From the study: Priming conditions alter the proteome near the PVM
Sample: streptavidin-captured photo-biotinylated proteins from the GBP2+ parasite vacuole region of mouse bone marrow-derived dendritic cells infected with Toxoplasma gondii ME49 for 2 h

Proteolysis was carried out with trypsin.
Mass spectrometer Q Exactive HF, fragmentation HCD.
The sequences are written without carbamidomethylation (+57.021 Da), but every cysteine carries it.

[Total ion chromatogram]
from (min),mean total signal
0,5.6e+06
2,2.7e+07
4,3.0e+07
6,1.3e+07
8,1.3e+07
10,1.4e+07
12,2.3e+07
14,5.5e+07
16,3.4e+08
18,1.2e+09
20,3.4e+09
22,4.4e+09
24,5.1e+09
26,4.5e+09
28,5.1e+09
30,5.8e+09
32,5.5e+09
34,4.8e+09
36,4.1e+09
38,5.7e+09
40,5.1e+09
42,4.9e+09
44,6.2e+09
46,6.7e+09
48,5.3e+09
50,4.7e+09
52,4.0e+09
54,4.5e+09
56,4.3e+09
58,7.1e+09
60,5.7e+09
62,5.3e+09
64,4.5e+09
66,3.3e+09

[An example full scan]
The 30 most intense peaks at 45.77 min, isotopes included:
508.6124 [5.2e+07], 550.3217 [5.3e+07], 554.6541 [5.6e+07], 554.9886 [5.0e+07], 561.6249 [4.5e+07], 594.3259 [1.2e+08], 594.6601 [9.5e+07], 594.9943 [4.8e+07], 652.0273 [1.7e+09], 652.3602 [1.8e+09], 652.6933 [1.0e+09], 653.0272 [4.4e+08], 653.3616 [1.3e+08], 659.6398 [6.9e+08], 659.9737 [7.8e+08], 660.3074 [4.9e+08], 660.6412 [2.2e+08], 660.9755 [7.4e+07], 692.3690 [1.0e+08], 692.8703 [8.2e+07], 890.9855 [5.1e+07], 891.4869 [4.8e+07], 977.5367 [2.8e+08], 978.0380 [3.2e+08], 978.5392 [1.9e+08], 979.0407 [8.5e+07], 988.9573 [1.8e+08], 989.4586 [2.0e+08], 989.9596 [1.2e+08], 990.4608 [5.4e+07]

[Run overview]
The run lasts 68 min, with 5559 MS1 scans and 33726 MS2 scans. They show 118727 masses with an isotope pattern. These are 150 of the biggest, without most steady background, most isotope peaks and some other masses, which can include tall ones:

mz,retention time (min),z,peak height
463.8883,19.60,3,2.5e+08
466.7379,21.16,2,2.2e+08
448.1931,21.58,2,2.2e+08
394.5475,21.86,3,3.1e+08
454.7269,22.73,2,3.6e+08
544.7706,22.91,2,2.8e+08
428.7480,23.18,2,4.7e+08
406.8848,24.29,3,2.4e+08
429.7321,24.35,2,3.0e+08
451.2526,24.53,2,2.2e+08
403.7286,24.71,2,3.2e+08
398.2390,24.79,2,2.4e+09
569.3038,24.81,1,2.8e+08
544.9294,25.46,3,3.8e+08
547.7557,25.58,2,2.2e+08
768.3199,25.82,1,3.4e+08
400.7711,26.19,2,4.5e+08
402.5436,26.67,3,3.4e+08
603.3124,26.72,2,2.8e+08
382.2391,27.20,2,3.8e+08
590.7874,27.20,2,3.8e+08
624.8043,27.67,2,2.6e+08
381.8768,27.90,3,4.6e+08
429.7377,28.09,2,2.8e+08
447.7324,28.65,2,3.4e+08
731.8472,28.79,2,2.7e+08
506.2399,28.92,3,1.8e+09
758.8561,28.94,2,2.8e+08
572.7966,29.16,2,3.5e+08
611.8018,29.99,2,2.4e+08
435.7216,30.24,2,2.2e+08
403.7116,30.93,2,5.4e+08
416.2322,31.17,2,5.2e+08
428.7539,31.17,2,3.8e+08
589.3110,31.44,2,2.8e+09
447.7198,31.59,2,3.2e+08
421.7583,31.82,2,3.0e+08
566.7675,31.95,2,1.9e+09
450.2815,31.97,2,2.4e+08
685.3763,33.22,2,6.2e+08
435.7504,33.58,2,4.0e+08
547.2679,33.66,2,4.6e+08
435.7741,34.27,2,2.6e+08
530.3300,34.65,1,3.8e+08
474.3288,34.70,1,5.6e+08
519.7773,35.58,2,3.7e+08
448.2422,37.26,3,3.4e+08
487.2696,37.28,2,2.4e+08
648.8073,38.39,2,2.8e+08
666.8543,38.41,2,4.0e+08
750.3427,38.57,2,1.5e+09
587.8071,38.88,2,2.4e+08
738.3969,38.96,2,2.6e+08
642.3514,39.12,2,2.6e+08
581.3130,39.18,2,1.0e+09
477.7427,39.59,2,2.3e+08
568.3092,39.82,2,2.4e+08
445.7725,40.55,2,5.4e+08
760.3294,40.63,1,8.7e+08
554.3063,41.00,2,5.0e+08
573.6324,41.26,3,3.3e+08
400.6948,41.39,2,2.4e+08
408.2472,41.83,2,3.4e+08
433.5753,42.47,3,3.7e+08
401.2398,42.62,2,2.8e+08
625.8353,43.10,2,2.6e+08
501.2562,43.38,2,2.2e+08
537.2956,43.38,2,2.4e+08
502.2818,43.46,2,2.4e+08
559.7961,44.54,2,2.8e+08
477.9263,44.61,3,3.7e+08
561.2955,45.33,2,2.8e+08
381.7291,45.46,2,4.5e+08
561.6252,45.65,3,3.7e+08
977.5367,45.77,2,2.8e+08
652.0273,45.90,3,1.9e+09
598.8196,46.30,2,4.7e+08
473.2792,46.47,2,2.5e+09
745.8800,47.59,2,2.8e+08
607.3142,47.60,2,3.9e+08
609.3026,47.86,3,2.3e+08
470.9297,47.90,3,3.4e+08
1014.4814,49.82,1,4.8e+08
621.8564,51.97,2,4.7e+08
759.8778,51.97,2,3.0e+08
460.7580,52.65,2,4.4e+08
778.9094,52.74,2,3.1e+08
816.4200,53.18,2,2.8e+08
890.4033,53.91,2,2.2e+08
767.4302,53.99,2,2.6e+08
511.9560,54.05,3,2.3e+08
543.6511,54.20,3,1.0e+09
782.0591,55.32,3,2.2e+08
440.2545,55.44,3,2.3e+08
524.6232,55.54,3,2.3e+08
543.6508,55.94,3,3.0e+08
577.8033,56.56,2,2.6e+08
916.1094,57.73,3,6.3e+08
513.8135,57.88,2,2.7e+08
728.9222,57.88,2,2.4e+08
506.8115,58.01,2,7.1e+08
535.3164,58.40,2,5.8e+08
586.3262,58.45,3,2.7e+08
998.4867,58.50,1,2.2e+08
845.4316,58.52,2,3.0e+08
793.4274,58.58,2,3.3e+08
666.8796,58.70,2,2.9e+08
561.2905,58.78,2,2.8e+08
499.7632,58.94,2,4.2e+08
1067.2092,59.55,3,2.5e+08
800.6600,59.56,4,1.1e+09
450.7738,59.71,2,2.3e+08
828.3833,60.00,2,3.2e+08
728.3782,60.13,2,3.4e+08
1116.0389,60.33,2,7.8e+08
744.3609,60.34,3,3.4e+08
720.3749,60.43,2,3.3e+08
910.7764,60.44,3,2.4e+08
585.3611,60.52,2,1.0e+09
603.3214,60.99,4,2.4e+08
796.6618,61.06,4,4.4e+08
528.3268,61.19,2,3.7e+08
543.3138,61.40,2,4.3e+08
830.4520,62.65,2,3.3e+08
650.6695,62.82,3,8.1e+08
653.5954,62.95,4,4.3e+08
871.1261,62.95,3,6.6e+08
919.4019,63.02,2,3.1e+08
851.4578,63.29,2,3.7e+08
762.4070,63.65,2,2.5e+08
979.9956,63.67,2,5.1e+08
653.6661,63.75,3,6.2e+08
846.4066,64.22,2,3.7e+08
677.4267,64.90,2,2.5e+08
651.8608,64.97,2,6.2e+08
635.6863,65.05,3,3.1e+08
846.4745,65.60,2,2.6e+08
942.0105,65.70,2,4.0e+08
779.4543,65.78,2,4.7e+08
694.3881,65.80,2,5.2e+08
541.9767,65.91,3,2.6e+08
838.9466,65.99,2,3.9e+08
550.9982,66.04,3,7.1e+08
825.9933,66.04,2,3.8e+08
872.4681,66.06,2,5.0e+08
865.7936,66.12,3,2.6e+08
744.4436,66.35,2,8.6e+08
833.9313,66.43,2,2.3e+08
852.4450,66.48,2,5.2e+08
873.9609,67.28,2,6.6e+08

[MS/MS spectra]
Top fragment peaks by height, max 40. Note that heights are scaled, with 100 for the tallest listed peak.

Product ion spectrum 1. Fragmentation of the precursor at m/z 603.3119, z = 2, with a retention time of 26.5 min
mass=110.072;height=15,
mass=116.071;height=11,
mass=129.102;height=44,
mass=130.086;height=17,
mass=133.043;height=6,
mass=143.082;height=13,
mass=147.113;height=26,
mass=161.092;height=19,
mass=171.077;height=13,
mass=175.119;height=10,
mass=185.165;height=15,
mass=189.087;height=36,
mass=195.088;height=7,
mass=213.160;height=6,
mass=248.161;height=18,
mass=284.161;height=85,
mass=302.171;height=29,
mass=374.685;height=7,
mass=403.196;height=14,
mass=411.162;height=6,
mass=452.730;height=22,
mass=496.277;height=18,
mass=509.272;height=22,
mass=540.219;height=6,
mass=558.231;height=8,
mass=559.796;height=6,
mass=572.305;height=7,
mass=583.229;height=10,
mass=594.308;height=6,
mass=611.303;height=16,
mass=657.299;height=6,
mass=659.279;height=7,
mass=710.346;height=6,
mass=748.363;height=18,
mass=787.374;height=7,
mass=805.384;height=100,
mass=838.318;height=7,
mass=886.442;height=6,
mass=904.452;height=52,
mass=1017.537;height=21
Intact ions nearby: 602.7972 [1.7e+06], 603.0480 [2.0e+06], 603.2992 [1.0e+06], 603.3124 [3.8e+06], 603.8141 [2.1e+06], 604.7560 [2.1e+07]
Proposed peptides:
- STLVGHDTFTK - 0.99
What each peak is:
- 110.072: immonium H
- 129.102: y1-18
- 130.086: y1-17
- 147.113: y1
- 161.092: a2
- 171.077: b2-18
- 185.165: int(LV-28)
- 189.087: b2
- 195.088: int(GH)
- 213.160: int(LV)
- 248.161: y2
- 284.161: b3-18
- 302.171: b3
- 374.685: y6^2
- 403.196: y7^2
- 411.162: int(GHDT)
- 452.730: y8^2
- 496.277: y4
- 509.272: y9^2
- 559.796: y10^2
- 594.308: precursor-18^2
- 611.303: y5
- 710.346: b7
- 748.363: y6
- 787.374: y7-18
- 805.384: y7
- 886.442: y8-18
- 904.452: y8
- 1017.537: y9

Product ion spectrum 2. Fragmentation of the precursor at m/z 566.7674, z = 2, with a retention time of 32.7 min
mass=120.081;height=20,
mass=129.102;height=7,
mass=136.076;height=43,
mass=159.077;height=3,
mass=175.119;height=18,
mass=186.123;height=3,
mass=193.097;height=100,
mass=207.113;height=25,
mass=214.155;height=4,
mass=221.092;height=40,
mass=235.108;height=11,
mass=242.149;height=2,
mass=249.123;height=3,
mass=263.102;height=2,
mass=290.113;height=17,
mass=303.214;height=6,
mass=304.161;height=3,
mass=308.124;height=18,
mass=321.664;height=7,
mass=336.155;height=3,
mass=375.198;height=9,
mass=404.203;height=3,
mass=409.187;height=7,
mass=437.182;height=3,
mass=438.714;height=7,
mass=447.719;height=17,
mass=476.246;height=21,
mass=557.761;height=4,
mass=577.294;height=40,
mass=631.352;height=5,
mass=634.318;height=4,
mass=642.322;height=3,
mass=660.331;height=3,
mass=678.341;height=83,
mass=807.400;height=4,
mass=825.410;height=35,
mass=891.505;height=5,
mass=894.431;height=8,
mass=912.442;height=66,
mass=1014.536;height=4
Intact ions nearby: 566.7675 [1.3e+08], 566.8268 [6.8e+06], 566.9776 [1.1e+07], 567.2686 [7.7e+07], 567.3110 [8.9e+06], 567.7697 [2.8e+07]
Proposed peptides:
- GYSFTTTAER - 0.99
What each peak is:
- 120.081: immonium F
- 136.076: immonium Y
- 175.119: y1
- 193.097: a2
- 207.113: int(SF-28)
- 221.092: b2
- 235.108: int(SF)
- 249.123: int(FT)
- 290.113: b3-18
- 304.161: y2
- 308.124: b3
- 336.155: int(SFT)
- 375.198: y3
- 404.203: y7-18^2
- 437.182: b4-18
- 447.719: y8-18^2
- 476.246: y4
- 557.761: precursor-18^2
- 577.294: y5
- 660.331: y6-18
- 678.341: y6
- 807.400: y7-18
- 825.410: y7
- 894.431: y8-18
- 912.442: y8

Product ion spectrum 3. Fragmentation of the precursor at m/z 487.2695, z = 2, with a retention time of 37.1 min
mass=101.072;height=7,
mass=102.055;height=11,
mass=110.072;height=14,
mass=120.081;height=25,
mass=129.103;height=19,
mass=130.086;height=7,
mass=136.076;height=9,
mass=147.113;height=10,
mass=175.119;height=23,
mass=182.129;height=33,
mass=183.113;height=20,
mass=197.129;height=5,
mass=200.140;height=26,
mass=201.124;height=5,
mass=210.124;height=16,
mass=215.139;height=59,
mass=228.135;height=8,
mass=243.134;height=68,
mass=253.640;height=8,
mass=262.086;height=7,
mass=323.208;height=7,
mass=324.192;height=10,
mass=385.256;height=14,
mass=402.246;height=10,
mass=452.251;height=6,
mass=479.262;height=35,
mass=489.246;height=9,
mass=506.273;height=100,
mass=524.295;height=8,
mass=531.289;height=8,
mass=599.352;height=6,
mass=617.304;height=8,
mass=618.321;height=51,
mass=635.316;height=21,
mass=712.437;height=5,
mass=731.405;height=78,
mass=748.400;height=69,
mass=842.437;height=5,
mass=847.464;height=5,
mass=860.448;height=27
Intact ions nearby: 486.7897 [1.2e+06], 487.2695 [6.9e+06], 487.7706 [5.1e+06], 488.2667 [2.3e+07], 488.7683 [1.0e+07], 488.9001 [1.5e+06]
Proposed peptides:
- IEISELNR - 0.99
What each peak is:
- 102.055: immonium E
- 175.119: y1
- 215.139: a2
- 243.134: b2
- 402.246: y3
- 531.289: y4
- 618.321: y5
- 731.405: y6
- 842.437: y7-18
- 860.448: y7
Probable second peptide in the scan: QVLEPSFR (2+), giving b2 228.135, y4 506.273, y5 635.316, y6 748.400, y7 847.464

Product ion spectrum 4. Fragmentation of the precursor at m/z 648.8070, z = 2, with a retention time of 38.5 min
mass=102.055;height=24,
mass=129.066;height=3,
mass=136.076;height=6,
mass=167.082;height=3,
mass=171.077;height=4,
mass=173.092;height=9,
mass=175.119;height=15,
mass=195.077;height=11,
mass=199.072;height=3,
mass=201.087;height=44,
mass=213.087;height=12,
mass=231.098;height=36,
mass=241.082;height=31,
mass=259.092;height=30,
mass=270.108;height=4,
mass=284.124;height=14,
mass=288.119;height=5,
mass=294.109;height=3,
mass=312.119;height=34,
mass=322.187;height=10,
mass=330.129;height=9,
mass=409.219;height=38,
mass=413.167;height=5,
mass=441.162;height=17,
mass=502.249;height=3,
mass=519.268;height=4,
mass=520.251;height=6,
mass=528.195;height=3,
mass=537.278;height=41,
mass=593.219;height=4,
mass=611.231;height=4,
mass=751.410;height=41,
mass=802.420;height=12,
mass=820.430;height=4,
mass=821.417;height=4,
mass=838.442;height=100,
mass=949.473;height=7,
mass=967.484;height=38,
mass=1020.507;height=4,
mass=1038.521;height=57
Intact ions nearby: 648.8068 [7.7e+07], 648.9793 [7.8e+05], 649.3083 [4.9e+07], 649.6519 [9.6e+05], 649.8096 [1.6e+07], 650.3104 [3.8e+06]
Proposed peptides:
- EEAESTLQSFR - 0.99
What each peak is:
- 102.055: a1
- 173.092: int(EA-28)
- 175.119: y1
- 201.087: int(EA)
- 231.098: a2
- 241.082: b2-18
- 259.092: b2
- 270.108: int(AES-18)
- 288.119: int(AES)
- 312.119: b3-18
- 322.187: y2
- 330.129: b3
- 409.219: y3
- 441.162: b4-18
- 519.268: y4-18
- 520.251: y4-17
- 528.195: b5-18
- 537.278: y4
- 751.410: y6
- 820.430: y7-18
- 821.417: y7-17
- 838.442: y7
- 949.473: y8-18
- 967.484: y8
- 1020.507: y9-18
- 1038.521: y9

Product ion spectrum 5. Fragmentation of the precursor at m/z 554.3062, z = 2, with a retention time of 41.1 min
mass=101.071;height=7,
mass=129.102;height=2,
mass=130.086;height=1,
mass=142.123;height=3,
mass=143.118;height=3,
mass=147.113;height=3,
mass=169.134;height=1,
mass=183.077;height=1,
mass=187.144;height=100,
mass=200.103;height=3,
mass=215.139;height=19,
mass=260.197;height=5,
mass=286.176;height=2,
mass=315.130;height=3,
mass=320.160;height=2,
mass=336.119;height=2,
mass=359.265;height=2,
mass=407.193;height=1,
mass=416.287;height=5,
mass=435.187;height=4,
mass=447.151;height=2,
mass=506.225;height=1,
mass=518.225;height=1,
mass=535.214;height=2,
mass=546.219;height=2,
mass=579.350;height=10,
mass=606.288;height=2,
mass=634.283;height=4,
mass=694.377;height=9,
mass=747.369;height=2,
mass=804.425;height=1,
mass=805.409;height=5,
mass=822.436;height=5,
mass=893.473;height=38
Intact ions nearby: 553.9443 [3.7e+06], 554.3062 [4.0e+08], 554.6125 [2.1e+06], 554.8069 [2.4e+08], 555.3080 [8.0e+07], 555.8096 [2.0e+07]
Proposed peptides:
- TIAQDYGVLK - 0.99
What each peak is:
- 101.071: immonium Q
- 129.102: y1-18
- 130.086: y1-17
- 147.113: y1
- 187.144: a2
- 200.103: int(AQ)
- 215.139: b2
- 260.197: y2
- 286.176: b3
- 315.130: int(AQD)
- 320.160: int(YGV)
- 336.119: int(DYG)
- 359.265: y3
- 416.287: y4
- 435.187: int(DYGV)
- 579.350: y5
- 694.377: y6
- 804.425: y7-18
- 805.409: y7-17
- 822.436: y7
- 893.473: y8

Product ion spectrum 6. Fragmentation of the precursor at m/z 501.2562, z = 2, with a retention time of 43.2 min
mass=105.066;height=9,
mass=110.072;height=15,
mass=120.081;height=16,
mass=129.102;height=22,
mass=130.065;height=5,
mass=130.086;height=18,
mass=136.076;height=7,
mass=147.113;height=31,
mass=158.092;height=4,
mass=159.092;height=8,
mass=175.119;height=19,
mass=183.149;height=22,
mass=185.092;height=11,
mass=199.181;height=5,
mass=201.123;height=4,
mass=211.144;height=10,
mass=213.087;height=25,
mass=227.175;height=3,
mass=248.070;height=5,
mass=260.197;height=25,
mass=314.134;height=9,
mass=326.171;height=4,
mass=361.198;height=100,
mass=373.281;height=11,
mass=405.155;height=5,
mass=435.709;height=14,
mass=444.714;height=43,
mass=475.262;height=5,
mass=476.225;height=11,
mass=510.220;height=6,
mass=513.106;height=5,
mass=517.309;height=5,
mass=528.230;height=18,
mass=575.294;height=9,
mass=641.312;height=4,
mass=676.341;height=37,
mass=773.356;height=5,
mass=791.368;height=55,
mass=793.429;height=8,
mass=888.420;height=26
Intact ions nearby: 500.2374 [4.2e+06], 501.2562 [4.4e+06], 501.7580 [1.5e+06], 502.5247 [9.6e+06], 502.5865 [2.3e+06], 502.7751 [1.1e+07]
Proposed peptides:
- LPDTVDWR - 0.99
What each peak is:
- 158.092: y1-17
- 159.092: immonium W
- 175.119: y1
- 183.149: a2
- 185.092: int(PD-28)
- 201.123: int(TV)
- 211.144: b2
- 213.087: int(PD)
- 314.134: int(PDT)
- 326.171: b3
- 361.198: y2
- 435.709: y7-18^2
- 444.714: y7^2
- 476.225: y3
- 528.230: int(PDTVD)
- 575.294: y4
- 641.312: b6
- 676.341: y5
- 773.356: y6-18
- 791.368: y6
- 888.420: y7

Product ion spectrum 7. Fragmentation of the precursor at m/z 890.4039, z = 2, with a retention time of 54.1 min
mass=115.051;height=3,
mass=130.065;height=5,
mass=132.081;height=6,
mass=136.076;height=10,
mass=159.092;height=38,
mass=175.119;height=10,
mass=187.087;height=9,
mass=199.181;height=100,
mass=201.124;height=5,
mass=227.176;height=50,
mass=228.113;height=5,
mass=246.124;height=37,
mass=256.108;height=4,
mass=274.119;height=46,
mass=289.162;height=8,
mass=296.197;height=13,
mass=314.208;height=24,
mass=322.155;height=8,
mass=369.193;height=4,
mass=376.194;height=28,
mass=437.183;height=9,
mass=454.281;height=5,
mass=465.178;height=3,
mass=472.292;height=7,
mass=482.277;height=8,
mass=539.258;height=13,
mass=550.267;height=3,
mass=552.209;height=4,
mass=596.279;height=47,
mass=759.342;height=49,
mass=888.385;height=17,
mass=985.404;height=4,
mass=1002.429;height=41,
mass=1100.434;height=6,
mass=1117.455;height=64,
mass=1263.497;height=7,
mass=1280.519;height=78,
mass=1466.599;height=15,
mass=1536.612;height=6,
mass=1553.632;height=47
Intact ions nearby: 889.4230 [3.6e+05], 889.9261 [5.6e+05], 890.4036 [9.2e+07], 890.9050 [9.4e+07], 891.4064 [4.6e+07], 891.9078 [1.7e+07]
Proposed peptides:
- LISWYDNEYGYSNR - 0.99
What each peak is:
- 136.076: immonium Y
- 159.092: immonium W
- 175.119: y1
- 199.181: a2
- 201.124: int(IS)
- 227.176: b2
- 246.124: int(SW-28)
- 256.108: int(SW-18)
- 274.119: int(SW)
- 289.162: y2
- 296.197: b3-18
- 314.208: b3
- 376.194: y3
- 437.183: int(SWY)
- 465.178: int(WYD)
- 482.277: b4-18
- 539.258: y4
- 550.267: int(ISWY)
- 552.209: int(SWYD)
- 596.279: y5
- 759.342: y6
- 888.385: y7
- 985.404: y8-17
- 1002.429: y8
- 1100.434: y9-17
- 1117.455: y9
- 1263.497: y10-17
- 1280.519: y10
- 1466.599: y11
- 1536.612: y12-17
- 1553.632: y12

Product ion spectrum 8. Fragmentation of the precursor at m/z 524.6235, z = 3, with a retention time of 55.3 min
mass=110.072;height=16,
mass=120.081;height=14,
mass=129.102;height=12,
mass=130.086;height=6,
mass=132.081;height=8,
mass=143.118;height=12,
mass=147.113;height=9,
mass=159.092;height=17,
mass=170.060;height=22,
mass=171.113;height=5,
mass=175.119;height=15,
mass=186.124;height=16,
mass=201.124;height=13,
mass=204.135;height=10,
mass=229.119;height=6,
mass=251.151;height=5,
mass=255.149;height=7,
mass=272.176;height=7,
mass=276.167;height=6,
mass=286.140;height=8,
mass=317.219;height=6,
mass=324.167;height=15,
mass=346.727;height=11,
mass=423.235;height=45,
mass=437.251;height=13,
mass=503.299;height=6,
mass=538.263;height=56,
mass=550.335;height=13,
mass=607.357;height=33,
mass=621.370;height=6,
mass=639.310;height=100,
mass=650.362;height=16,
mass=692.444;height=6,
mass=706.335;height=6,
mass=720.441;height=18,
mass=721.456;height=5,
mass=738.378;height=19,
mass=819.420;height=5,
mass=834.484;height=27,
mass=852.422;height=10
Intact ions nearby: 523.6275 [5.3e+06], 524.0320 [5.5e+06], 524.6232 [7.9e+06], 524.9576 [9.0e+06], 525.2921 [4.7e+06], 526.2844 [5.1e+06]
Proposed peptides:
- VSHLLGINVTDFTR - 0.99
What each peak is:
- 110.072: immonium H
- 120.081: immonium F
- 143.118: int(LG-28)
- 171.113: int(LG)
- 175.119: y1
- 201.124: int(VT)
- 251.151: int(HL)
- 276.167: y2
- 324.167: b3
- 423.235: y3
- 437.251: b4
- 538.263: y4
- 550.335: b5
- 607.357: b6
- 639.310: y5
- 692.444: a7
- 720.441: b7
- 738.378: y6
- 834.484: b8
- 852.422: y7

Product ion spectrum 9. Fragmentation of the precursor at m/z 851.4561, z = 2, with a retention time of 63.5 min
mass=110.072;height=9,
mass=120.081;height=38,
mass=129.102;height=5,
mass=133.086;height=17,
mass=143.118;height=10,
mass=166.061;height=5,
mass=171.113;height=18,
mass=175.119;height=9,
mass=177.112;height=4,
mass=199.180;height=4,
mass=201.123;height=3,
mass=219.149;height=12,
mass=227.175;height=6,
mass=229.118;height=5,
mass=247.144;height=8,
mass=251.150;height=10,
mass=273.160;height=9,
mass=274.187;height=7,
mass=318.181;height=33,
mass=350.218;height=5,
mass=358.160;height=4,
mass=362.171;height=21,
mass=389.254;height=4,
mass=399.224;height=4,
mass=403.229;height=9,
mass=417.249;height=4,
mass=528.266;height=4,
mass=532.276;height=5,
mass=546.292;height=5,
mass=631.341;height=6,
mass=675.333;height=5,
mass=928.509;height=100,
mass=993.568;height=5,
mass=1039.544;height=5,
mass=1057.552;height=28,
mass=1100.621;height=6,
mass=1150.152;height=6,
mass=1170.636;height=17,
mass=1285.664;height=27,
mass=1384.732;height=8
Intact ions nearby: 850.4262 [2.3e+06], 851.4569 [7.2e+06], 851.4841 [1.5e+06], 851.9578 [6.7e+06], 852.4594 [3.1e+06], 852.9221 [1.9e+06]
Proposed peptides:
- AVFVDLEPTVIDEVR - 0.99
What each peak is:
- 120.081: immonium F
- 143.118: a2
- 171.113: b2
- 175.119: y1
- 201.123: int(TV)
- 219.149: int(VF-28)
- 229.118: int(DL)
- 247.144: int(VF)
- 274.187: y2
- 318.181: b3
- 358.160: int(DLE)
- 362.171: int(FVD)
- 389.254: a4
- 403.229: y3
- 417.249: b4
- 532.276: b5
- 631.341: y5
- 928.509: y8
- 1039.544: y9-18
- 1057.552: y9
- 1170.636: y10
- 1285.664: y11
- 1384.732: y12

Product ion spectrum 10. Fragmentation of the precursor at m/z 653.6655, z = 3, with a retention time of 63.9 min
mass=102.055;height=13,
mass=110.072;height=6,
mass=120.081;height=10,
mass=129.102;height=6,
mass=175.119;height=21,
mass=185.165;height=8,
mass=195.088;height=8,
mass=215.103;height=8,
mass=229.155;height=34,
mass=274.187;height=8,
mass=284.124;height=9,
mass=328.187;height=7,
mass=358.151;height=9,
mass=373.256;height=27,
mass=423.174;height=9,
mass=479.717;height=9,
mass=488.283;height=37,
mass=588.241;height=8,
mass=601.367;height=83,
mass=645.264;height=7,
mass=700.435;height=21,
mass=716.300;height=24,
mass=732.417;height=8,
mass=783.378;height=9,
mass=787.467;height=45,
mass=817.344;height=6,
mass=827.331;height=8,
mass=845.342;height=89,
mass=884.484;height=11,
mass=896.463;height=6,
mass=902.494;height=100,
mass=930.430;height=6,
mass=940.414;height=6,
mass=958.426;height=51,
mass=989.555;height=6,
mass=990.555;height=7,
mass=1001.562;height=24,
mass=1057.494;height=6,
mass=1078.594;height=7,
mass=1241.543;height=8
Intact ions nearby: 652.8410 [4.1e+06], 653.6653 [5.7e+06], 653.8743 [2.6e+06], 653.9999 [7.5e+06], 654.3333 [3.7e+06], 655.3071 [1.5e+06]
Proposed peptides:
- GHYTEGAELVDSVLDVVR - 0.99
What each peak is:
- 102.055: immonium E
- 110.072: immonium H
- 175.119: y1
- 195.088: b2
- 215.103: int(VD)
- 274.187: y2
- 328.187: int(LVD)
- 358.151: b3
- 373.256: y3
- 423.174: b8^2
- 479.717: b9^2
- 488.283: y4
- 588.241: b5
- 601.367: y5
- 645.264: b6
- 700.435: y6
- 716.300: b7
- 787.467: y7
- 817.344: a8
- 827.331: b8-18
- 845.342: b8
- 884.484: y8-18
- 902.494: y8
- 930.430: a9
- 940.414: b9-18
- 958.426: b9
- 1001.562: y9
- 1057.494: b10
- 1241.543: b12-18

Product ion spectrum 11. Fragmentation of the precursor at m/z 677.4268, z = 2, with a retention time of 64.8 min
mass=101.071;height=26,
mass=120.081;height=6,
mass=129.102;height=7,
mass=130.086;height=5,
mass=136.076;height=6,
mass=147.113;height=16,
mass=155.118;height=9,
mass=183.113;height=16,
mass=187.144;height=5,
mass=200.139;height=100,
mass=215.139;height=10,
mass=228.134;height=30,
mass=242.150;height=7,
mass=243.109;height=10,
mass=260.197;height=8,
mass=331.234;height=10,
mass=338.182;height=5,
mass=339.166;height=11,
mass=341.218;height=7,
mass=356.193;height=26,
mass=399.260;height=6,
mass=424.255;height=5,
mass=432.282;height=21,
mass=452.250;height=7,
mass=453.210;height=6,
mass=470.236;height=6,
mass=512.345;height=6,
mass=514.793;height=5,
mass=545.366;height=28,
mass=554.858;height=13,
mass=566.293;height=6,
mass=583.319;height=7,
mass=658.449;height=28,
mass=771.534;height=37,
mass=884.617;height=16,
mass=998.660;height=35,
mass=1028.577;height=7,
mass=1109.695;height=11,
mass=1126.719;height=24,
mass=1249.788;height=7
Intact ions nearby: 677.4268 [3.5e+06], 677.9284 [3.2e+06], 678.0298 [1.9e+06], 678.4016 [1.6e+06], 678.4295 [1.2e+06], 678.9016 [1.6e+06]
Proposed peptides:
- NLQNLLILTAIK - 0.99
What each peak is:
- 101.071: immonium Q
- 129.102: y1-18
- 130.086: y1-17
- 147.113: y1
- 187.144: int(LT-28)
- 200.139: a2
- 215.139: int(LT)
- 228.134: b2
- 242.150: int(LQ)
- 243.109: int(QN)
- 260.197: y2
- 331.234: y3
- 338.182: b3-18
- 339.166: b3-17
- 341.218: int(NLL)
- 356.193: b3
- 399.260: int(ILTA)
- 432.282: y4
- 453.210: b4-17
- 470.236: b4
- 545.366: y5
- 554.858: y10-18^2
- 566.293: b5-17
- 583.319: b5
- 658.449: y6
- 771.534: y7
- 884.617: y8
- 998.660: y9
- 1109.695: y10-17
- 1126.719: y10

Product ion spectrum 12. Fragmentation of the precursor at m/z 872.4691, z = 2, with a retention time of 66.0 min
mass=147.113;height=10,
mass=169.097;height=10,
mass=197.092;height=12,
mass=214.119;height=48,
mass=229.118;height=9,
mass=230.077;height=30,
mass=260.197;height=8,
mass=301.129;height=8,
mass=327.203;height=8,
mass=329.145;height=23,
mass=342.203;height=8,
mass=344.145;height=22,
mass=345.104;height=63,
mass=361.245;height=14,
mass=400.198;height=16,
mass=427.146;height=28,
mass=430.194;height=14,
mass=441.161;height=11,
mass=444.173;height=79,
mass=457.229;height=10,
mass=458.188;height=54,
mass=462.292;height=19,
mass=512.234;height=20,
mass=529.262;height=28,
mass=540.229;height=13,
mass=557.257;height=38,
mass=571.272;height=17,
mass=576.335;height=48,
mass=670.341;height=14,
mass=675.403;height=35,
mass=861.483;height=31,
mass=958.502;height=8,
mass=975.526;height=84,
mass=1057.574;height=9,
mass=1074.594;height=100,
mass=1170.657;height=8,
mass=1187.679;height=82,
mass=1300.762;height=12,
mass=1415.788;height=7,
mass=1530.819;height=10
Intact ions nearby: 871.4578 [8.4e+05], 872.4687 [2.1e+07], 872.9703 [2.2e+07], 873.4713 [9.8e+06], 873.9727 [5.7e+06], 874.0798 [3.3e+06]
Proposed peptides:
- VNDDIIVNWVNTTLK - 0.99
What each peak is:
- 147.113: y1
- 197.092: b2-17
- 214.119: b2
- 229.118: int(DI)
- 230.077: int(ND)
- 260.197: y2
- 301.129: int(NW)
- 327.203: int(IVN)
- 329.145: b3
- 342.203: int(DII)
- 344.145: int(DDI)
- 345.104: int(NDD)
- 361.245: y3
- 400.198: int(VNW)
- 427.146: b4-17
- 444.173: b4
- 457.229: int(DDII)
- 458.188: int(NDDI)
- 462.292: y4
- 529.262: a5
- 540.229: b5-17
- 557.257: b5
- 576.335: y5
- 670.341: b6
- 675.403: y6
- 861.483: y7
- 958.502: y8-17
- 975.526: y8
- 1057.574: y9-17
- 1074.594: y9
- 1170.657: y10-17
- 1187.679: y10
- 1300.762: y11
- 1415.788: y12
- 1530.819: y13

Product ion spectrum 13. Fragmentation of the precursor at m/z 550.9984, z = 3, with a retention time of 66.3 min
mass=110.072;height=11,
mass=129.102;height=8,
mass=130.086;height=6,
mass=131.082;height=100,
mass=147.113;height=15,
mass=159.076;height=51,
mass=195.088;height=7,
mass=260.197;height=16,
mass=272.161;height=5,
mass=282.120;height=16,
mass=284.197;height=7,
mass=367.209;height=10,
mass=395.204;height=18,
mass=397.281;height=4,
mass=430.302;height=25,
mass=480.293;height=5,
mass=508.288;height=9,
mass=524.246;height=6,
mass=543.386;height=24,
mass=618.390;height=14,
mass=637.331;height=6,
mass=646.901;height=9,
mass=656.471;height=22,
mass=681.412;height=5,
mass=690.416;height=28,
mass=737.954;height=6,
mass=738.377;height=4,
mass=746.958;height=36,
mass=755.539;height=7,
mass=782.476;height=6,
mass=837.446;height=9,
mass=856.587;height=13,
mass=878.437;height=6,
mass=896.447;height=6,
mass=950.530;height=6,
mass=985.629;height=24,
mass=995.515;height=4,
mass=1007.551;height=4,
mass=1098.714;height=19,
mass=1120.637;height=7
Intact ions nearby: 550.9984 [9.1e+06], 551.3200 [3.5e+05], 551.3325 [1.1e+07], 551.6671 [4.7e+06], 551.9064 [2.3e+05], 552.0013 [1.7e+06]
Proposed peptides:
- SALSGHLETVILGLLK - 0.99
What each peak is:
- 110.072: immonium H
- 129.102: y1-18
- 130.086: y1-17
- 131.082: a2
- 147.113: y1
- 159.076: b2
- 195.088: int(GH)
- 260.197: y2
- 272.161: b3
- 282.120: int(SGH)
- 284.197: int(ILG)
- 395.204: int(LSGH)
- 397.281: int(ILGL)
- 430.302: y4
- 543.386: y5
- 618.390: y11^2
- 646.901: y12^2
- 656.471: y6
- 681.412: y13-18^2
- 690.416: y13^2
- 737.954: y14-18^2
- 746.958: y14^2
- 755.539: y7
- 782.476: y15^2
- 856.587: y8
- 878.437: b9-18
- 896.447: b9
- 985.629: y9
- 995.515: b10
- 1098.714: y10

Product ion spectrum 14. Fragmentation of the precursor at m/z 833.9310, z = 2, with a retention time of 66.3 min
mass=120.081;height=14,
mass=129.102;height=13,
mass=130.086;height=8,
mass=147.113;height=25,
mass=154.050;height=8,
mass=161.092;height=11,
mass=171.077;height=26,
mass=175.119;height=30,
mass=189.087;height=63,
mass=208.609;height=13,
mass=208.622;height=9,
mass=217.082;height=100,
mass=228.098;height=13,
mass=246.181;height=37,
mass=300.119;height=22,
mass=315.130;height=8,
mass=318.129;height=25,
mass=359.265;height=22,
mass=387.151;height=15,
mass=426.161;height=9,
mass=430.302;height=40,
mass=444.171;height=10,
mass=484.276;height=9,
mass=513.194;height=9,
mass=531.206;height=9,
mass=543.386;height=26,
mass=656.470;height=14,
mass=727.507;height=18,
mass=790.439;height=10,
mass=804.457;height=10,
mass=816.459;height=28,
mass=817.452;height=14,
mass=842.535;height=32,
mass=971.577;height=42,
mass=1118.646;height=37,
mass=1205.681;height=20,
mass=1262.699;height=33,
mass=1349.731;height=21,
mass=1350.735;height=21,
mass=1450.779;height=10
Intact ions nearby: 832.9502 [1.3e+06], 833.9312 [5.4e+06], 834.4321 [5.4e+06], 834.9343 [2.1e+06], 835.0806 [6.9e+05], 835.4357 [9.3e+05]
Proposed peptides:
- SETSGSFEDALLAIVK - 0.99
What each peak is:
- 120.081: immonium F
- 129.102: y1-18
- 130.086: y1-17
- 147.113: y1
- 189.087: a2
- 217.082: b2
- 246.181: y2
- 300.119: b3-18
- 318.129: b3
- 359.265: y3
- 387.151: b4-18
- 430.302: y4
- 444.171: b5-18
- 531.206: b6-18
- 543.386: y5
- 656.470: y6
- 727.507: y7
- 842.535: y8
- 971.577: y9
- 1118.646: y10
- 1205.681: y11
- 1262.699: y12
- 1349.731: y13
- 1350.735: y13+i
- 1450.779: y14

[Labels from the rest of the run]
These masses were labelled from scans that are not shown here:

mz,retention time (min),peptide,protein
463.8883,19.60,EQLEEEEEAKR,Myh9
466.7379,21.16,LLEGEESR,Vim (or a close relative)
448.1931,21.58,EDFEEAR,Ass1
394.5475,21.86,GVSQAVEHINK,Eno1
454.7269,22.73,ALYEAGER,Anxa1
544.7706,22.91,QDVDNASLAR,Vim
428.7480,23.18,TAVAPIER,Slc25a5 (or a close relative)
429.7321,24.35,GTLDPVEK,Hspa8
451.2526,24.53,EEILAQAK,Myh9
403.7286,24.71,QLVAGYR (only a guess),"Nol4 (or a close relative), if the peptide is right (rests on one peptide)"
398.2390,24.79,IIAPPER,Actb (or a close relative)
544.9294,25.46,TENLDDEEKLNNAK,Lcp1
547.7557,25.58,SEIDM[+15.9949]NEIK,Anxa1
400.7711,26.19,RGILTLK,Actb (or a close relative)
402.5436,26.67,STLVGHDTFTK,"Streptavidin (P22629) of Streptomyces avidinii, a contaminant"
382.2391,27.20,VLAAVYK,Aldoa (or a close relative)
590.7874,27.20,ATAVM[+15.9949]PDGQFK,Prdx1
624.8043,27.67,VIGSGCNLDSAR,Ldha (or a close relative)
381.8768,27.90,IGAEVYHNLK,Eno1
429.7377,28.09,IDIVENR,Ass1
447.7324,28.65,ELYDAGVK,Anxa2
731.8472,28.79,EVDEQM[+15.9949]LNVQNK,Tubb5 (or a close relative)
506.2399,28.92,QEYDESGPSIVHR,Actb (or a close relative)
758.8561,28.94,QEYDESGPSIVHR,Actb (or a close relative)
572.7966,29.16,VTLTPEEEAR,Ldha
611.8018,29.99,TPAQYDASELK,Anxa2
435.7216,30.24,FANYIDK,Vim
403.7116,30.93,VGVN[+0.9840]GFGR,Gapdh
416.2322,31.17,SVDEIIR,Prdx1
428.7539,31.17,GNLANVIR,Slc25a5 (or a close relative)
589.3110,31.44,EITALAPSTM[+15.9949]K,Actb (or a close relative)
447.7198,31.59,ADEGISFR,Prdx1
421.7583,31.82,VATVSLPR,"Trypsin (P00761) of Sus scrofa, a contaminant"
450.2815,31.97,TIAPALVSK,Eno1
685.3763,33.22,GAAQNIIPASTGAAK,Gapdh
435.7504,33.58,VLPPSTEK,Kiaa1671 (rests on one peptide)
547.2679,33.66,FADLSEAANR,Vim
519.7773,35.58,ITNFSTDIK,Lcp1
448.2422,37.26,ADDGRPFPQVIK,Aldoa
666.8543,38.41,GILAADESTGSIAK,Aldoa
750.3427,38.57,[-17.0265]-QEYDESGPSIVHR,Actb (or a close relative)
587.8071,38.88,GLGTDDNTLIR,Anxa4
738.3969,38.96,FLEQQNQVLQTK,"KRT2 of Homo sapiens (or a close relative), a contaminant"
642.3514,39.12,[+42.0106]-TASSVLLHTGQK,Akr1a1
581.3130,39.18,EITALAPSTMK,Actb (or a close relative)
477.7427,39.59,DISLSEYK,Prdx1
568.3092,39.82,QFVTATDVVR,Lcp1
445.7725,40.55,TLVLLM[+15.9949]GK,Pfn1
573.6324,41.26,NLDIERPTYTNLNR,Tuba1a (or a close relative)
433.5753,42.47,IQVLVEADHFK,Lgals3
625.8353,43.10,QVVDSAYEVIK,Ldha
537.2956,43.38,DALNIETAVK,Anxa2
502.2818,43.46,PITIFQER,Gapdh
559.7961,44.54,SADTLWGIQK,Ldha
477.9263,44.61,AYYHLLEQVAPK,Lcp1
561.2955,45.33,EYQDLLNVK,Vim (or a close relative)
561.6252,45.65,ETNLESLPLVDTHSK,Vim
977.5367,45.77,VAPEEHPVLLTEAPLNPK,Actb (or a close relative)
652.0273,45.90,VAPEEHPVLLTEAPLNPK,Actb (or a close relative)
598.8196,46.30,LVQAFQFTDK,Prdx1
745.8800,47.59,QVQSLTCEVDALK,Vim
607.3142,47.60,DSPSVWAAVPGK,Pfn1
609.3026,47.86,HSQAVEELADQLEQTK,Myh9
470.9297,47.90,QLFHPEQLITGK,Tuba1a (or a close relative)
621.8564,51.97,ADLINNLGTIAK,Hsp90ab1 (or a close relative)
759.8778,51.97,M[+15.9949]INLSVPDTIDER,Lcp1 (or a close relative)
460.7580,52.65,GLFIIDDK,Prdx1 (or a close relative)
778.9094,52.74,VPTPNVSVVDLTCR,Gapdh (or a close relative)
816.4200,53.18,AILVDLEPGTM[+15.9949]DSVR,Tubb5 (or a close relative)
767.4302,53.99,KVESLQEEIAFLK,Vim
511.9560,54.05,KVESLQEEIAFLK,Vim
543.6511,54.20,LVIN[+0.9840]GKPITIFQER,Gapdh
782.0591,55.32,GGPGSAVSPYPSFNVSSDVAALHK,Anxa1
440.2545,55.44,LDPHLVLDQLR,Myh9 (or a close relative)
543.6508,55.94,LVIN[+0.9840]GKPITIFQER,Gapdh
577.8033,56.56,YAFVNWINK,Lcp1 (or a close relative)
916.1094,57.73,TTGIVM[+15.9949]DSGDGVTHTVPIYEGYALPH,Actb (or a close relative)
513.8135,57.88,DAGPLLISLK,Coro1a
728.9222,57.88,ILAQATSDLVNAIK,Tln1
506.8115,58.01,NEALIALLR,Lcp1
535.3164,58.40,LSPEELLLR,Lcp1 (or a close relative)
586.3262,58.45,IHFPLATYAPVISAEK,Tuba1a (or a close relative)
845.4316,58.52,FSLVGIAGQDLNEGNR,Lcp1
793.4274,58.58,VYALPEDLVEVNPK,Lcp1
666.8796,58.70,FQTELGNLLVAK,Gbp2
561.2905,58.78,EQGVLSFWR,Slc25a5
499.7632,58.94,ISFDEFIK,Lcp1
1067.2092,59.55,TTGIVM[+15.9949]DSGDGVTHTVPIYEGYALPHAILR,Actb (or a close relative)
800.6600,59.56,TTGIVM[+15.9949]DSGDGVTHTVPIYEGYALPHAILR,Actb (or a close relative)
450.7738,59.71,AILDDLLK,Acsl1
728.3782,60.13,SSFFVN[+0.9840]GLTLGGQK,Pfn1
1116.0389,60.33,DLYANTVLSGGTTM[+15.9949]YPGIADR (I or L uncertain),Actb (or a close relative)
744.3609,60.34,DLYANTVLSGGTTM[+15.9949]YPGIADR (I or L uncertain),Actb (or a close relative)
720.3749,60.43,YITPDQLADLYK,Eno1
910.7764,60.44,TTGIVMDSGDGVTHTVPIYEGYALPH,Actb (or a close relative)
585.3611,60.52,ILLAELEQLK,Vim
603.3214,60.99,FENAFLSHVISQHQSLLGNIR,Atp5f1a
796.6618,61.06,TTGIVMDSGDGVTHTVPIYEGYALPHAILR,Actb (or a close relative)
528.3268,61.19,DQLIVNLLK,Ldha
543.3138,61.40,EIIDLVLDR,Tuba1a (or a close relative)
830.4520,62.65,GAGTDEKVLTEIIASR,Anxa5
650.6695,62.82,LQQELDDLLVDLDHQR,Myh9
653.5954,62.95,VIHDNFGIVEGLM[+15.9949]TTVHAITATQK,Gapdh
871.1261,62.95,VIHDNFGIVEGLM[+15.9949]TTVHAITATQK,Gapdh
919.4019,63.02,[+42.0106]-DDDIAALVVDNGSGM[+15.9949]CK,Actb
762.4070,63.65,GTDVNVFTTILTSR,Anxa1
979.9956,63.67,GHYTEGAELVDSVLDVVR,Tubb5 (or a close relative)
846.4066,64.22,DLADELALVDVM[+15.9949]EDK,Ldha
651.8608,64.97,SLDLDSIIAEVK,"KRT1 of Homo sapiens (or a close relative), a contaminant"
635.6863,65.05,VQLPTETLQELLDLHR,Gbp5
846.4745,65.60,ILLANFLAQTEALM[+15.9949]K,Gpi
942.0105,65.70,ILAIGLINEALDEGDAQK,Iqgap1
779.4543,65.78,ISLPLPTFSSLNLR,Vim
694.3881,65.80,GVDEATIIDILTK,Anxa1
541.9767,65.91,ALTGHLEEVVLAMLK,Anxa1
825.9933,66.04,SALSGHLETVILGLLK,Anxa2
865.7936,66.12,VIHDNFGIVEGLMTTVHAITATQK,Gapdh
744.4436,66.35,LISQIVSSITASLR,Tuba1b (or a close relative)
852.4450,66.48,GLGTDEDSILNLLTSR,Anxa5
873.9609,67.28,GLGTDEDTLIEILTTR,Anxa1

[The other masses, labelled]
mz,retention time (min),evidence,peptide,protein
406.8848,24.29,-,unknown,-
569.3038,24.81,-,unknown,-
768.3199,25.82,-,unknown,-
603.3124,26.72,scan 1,STLVGHDTFTK,"Streptavidin (P22629) of Streptomyces avidinii, a contaminant"
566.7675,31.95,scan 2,GYSFTTTAER,Actb (or a close relative)
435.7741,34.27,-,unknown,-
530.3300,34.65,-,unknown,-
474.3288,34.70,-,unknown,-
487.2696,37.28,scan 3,IEISELNR,"KRT2 of Homo sapiens (or a close relative), a contaminant"
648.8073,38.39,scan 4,EEAESTLQSFR,Vim
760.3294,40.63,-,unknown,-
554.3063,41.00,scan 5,TIAQDYGVLK,Prdx1
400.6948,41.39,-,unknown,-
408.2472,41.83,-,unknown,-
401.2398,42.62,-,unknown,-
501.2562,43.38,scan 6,LPDTVDWR,Ctss
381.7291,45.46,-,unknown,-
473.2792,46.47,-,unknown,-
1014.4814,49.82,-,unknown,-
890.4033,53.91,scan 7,LISWYDNEYGYSNR,Gapdh
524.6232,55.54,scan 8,VSHLLGINVTDFTR,Myh9
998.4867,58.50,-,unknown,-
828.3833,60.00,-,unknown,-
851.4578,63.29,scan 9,AVFVDLEPTVIDEVR,Tuba1a (or a close relative)
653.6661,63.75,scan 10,GHYTEGAELVDSVLDVVR,Tubb5 (or a close relative)
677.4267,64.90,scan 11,NLQNLLILTAIK,Cltc
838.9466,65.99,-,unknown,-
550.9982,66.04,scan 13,SALSGHLETVILGLLK,Anxa2
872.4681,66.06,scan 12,VNDDIIVNWVNTTLK,Lcp1
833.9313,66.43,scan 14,SETSGSFEDALLAIVK,Anxa4

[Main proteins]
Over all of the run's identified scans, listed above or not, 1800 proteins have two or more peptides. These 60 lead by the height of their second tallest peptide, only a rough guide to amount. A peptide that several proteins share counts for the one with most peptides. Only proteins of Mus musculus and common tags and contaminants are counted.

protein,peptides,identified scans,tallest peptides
"Actin, cytoplasmic 1 (Actb, P60710)",69,461,3.4e+09 2.9e+09 2.8e+09
"Glyceraldehyde-3-phosphate dehydrogenase (Gapdh, P16858)",31,146,1.0e+09 6.6e+08 6.2e+08
"Plastin-2 (Lcp1, Q61233)",48,158,7.1e+08 5.8e+08 5.0e+08
"Profilin-1 (Pfn1, P62962)",14,57,5.6e+08 5.4e+08 3.9e+08
"Annexin A1 (Anxa1, P10107)",30,90,6.6e+08 5.2e+08 3.6e+08
"Peroxiredoxin-1 (Prdx1, P35700)",19,58,7.5e+08 5.2e+08 5.0e+08
"Vimentin (Vim, P20152)",48,134,1.0e+09 4.7e+08 4.6e+08
"Tubulin alpha-1A chain (Tuba1a, P68369) (or a close relative)",32,95,4.3e+08 4.1e+08 3.7e+08
"Tubulin beta-5 chain (Tubb5, P99024)",34,149,6.2e+08 4.0e+08 2.8e+08
"Fructose-bisphosphate aldolase A (Aldoa, P05064)",30,114,4.2e+08 4.0e+08 3.8e+08
"ADP/ATP translocase 2 (Slc25a5, P51881)",19,48,4.7e+08 4.0e+08 3.8e+08
"L-lactate dehydrogenase A chain (Ldha, P06151)",30,74,3.7e+08 3.7e+08 3.5e+08
"Annexin A2 (Anxa2, P07356)",29,74,7.1e+08 3.4e+08 3.0e+08
"Alpha-enolase (Eno1, P17182)",32,117,4.6e+08 3.3e+08 3.1e+08
"Annexin A5 (Anxa5, P48036)",21,41,5.2e+08 3.3e+08 1.7e+08
"Heat shock protein HSP 90-beta (Hsp90ab1, P11499)",50,124,4.7e+08 2.9e+08 2.7e+08
"Guanylate-binding protein 2 (Gbp2, Q9Z0E6)",23,70,3.4e+08 2.9e+08 1.3e+08
"Heat shock cognate 71 kDa protein (Hspa8, P63017)",34,107,3.0e+08 2.7e+08 1.7e+08
"Myosin-9 (Myh9, Q8VDD5)",155,398,8.1e+08 2.5e+08 2.3e+08
"Keratin, type II cytoskeletal 2 epidermal (KRT2, P35908, Homo sapiens), a common contaminant",39,61,2.6e+08 2.4e+08 2.2e+08
"Annexin A4 (Anxa4, P97429)",24,62,2.4e+08 2.3e+08 1.9e+08
"Trypsin (P00761, Sus scrofa), a common contaminant",6,24,3.0e+08 2.3e+08 2.0e+08
"Clathrin heavy chain 1 (Cltc, Q68FD5)",91,186,2.5e+08 2.2e+08 1.9e+08
"Argininosuccinate synthase (Ass1, P16460)",29,75,2.8e+08 2.2e+08 1.9e+08
"Cathepsin S (Ctss, O70370)",11,30,2.9e+08 2.2e+08 1.3e+08
"Galectin-3 (Lgals3, P16110)",16,50,3.7e+08 2.1e+08 2.0e+08
"Streptavidin (P22629, Streptomyces avidinii), a common contaminant",9,45,3.4e+08 2.1e+08 2.0e+08
"Alpha-actinin-1 (Actn1, Q7TPR4)",57,113,2.1e+08 2.0e+08 1.6e+08
"Pyruvate kinase PKM (Pkm, P52480)",38,98,2.0e+08 2.0e+08 1.8e+08
"6-phosphogluconate dehydrogenase, decarboxylating (Pgd, Q9DCD0)",29,58,2.2e+08 2.0e+08 1.5e+08
"Malate dehydrogenase, mitochondrial (Mdh2, P08249)",18,33,2.1e+08 2.0e+08 1.4e+08
"Ras GTPase-activating-like protein IQGAP1 (Iqgap1, Q9JKF1)",93,203,4.0e+08 1.9e+08 1.5e+08
"Moesin (Msn, P26041)",38,90,2.2e+08 1.8e+08 1.2e+08
"Keratin, type II cytoskeletal 1 (KRT1, P04264, Homo sapiens), a common contaminant",32,74,6.2e+08 1.8e+08 1.7e+08
"Keratin, type I cytoskeletal 10 (KRT10, P13645, Homo sapiens), a common contaminant",35,81,2.1e+08 1.7e+08 1.6e+08
"WD repeat-containing protein 1 (Wdr1, O88342)",31,70,1.7e+08 1.7e+08 1.7e+08
"Aldo-keto reductase family 1 member A1 (Akr1a1, Q9JII6)",20,52,2.6e+08 1.6e+08 1.3e+08
"Transketolase (Tkt, P40142)",30,72,2.1e+08 1.5e+08 1.0e+08
"Ribonuclease inhibitor (Rnh1, Q91VI7)",26,50,1.8e+08 1.5e+08 1.3e+08
"Coronin-1A (Coro1a, O89053)",23,44,2.7e+08 1.5e+08 1.4e+08
"Filamin-A (Flna, Q8BTM8)",109,189,1.5e+08 1.4e+08 9.7e+07
"Phosphoglycerate kinase 1 (Pgk1, P09411)",27,78,1.8e+08 1.4e+08 1.4e+08
"Glucose-6-phosphate isomerase (Gpi, P06745)",27,71,2.6e+08 1.4e+08 1.3e+08
"Purine nucleoside phosphorylase (Pnp, P23492)",19,61,2.1e+08 1.4e+08 1.1e+08
"Ubiquitin-ribosomal protein eS31 fusion protein (Rps27a, P62983) (or a close relative)",7,25,1.5e+08 1.4e+08 4.2e+07
"Peroxiredoxin-5, mitochondrial (Prdx5, P99029)",11,24,4.7e+08 1.4e+08 1.1e+08
"Rab GDP dissociation inhibitor beta (Gdi2, Q61598)",35,73,1.9e+08 1.3e+08 1.2e+08
"14-3-3 protein eta (Ywhah, P68510)",11,16,1.7e+08 1.3e+08 3.8e+07
"Coactosin-like protein (Cotl1, Q9CQI6)",8,15,1.5e+08 1.3e+08 1.2e+08
"Talin-1 (Tln1, P26039)",99,165,2.4e+08 1.2e+08 1.1e+08
"Elongation factor 2 (Eef2, P58252)",46,100,1.3e+08 1.2e+08 9.3e+07
"Adenylyl cyclase-associated protein 1 (Cap1, P40124)",27,60,1.6e+08 1.2e+08 9.3e+07
"Cis-aconitate decarboxylase (Acod1, P54987)",31,80,1.8e+08 1.1e+08 1.1e+08
"Protein disulfide-isomerase A3 (Pdia3, P27773)",37,63,1.2e+08 1.1e+08 8.5e+07
"Glucose-6-phosphate 1-dehydrogenase X (G6pdx, Q00612)",30,61,1.3e+08 1.1e+08 7.8e+07
"ATP synthase F(1) complex subunit alpha, mitochondrial (Atp5f1a, Q03265)",27,57,2.4e+08 1.1e+08 1.1e+08
"S-formylglutathione hydrolase (Esd, Q9R0P3)",16,41,1.7e+08 1.1e+08 1.0e+08
"H-2 class I histocompatibility antigen, D-B alpha chain (H2-D1, P01899)",18,40,1.5e+08 1.1e+08 7.9e+07
"Non-selective voltage-gated ion channel VDAC2 (Vdac2, Q60930)",11,26,1.9e+08 1.1e+08 8.6e+07
"Alpha-2-HS-glycoprotein (AHSG, P12763, Bos taurus), a common contaminant",10,24,2.0e+08 1.1e+08 6.2e+07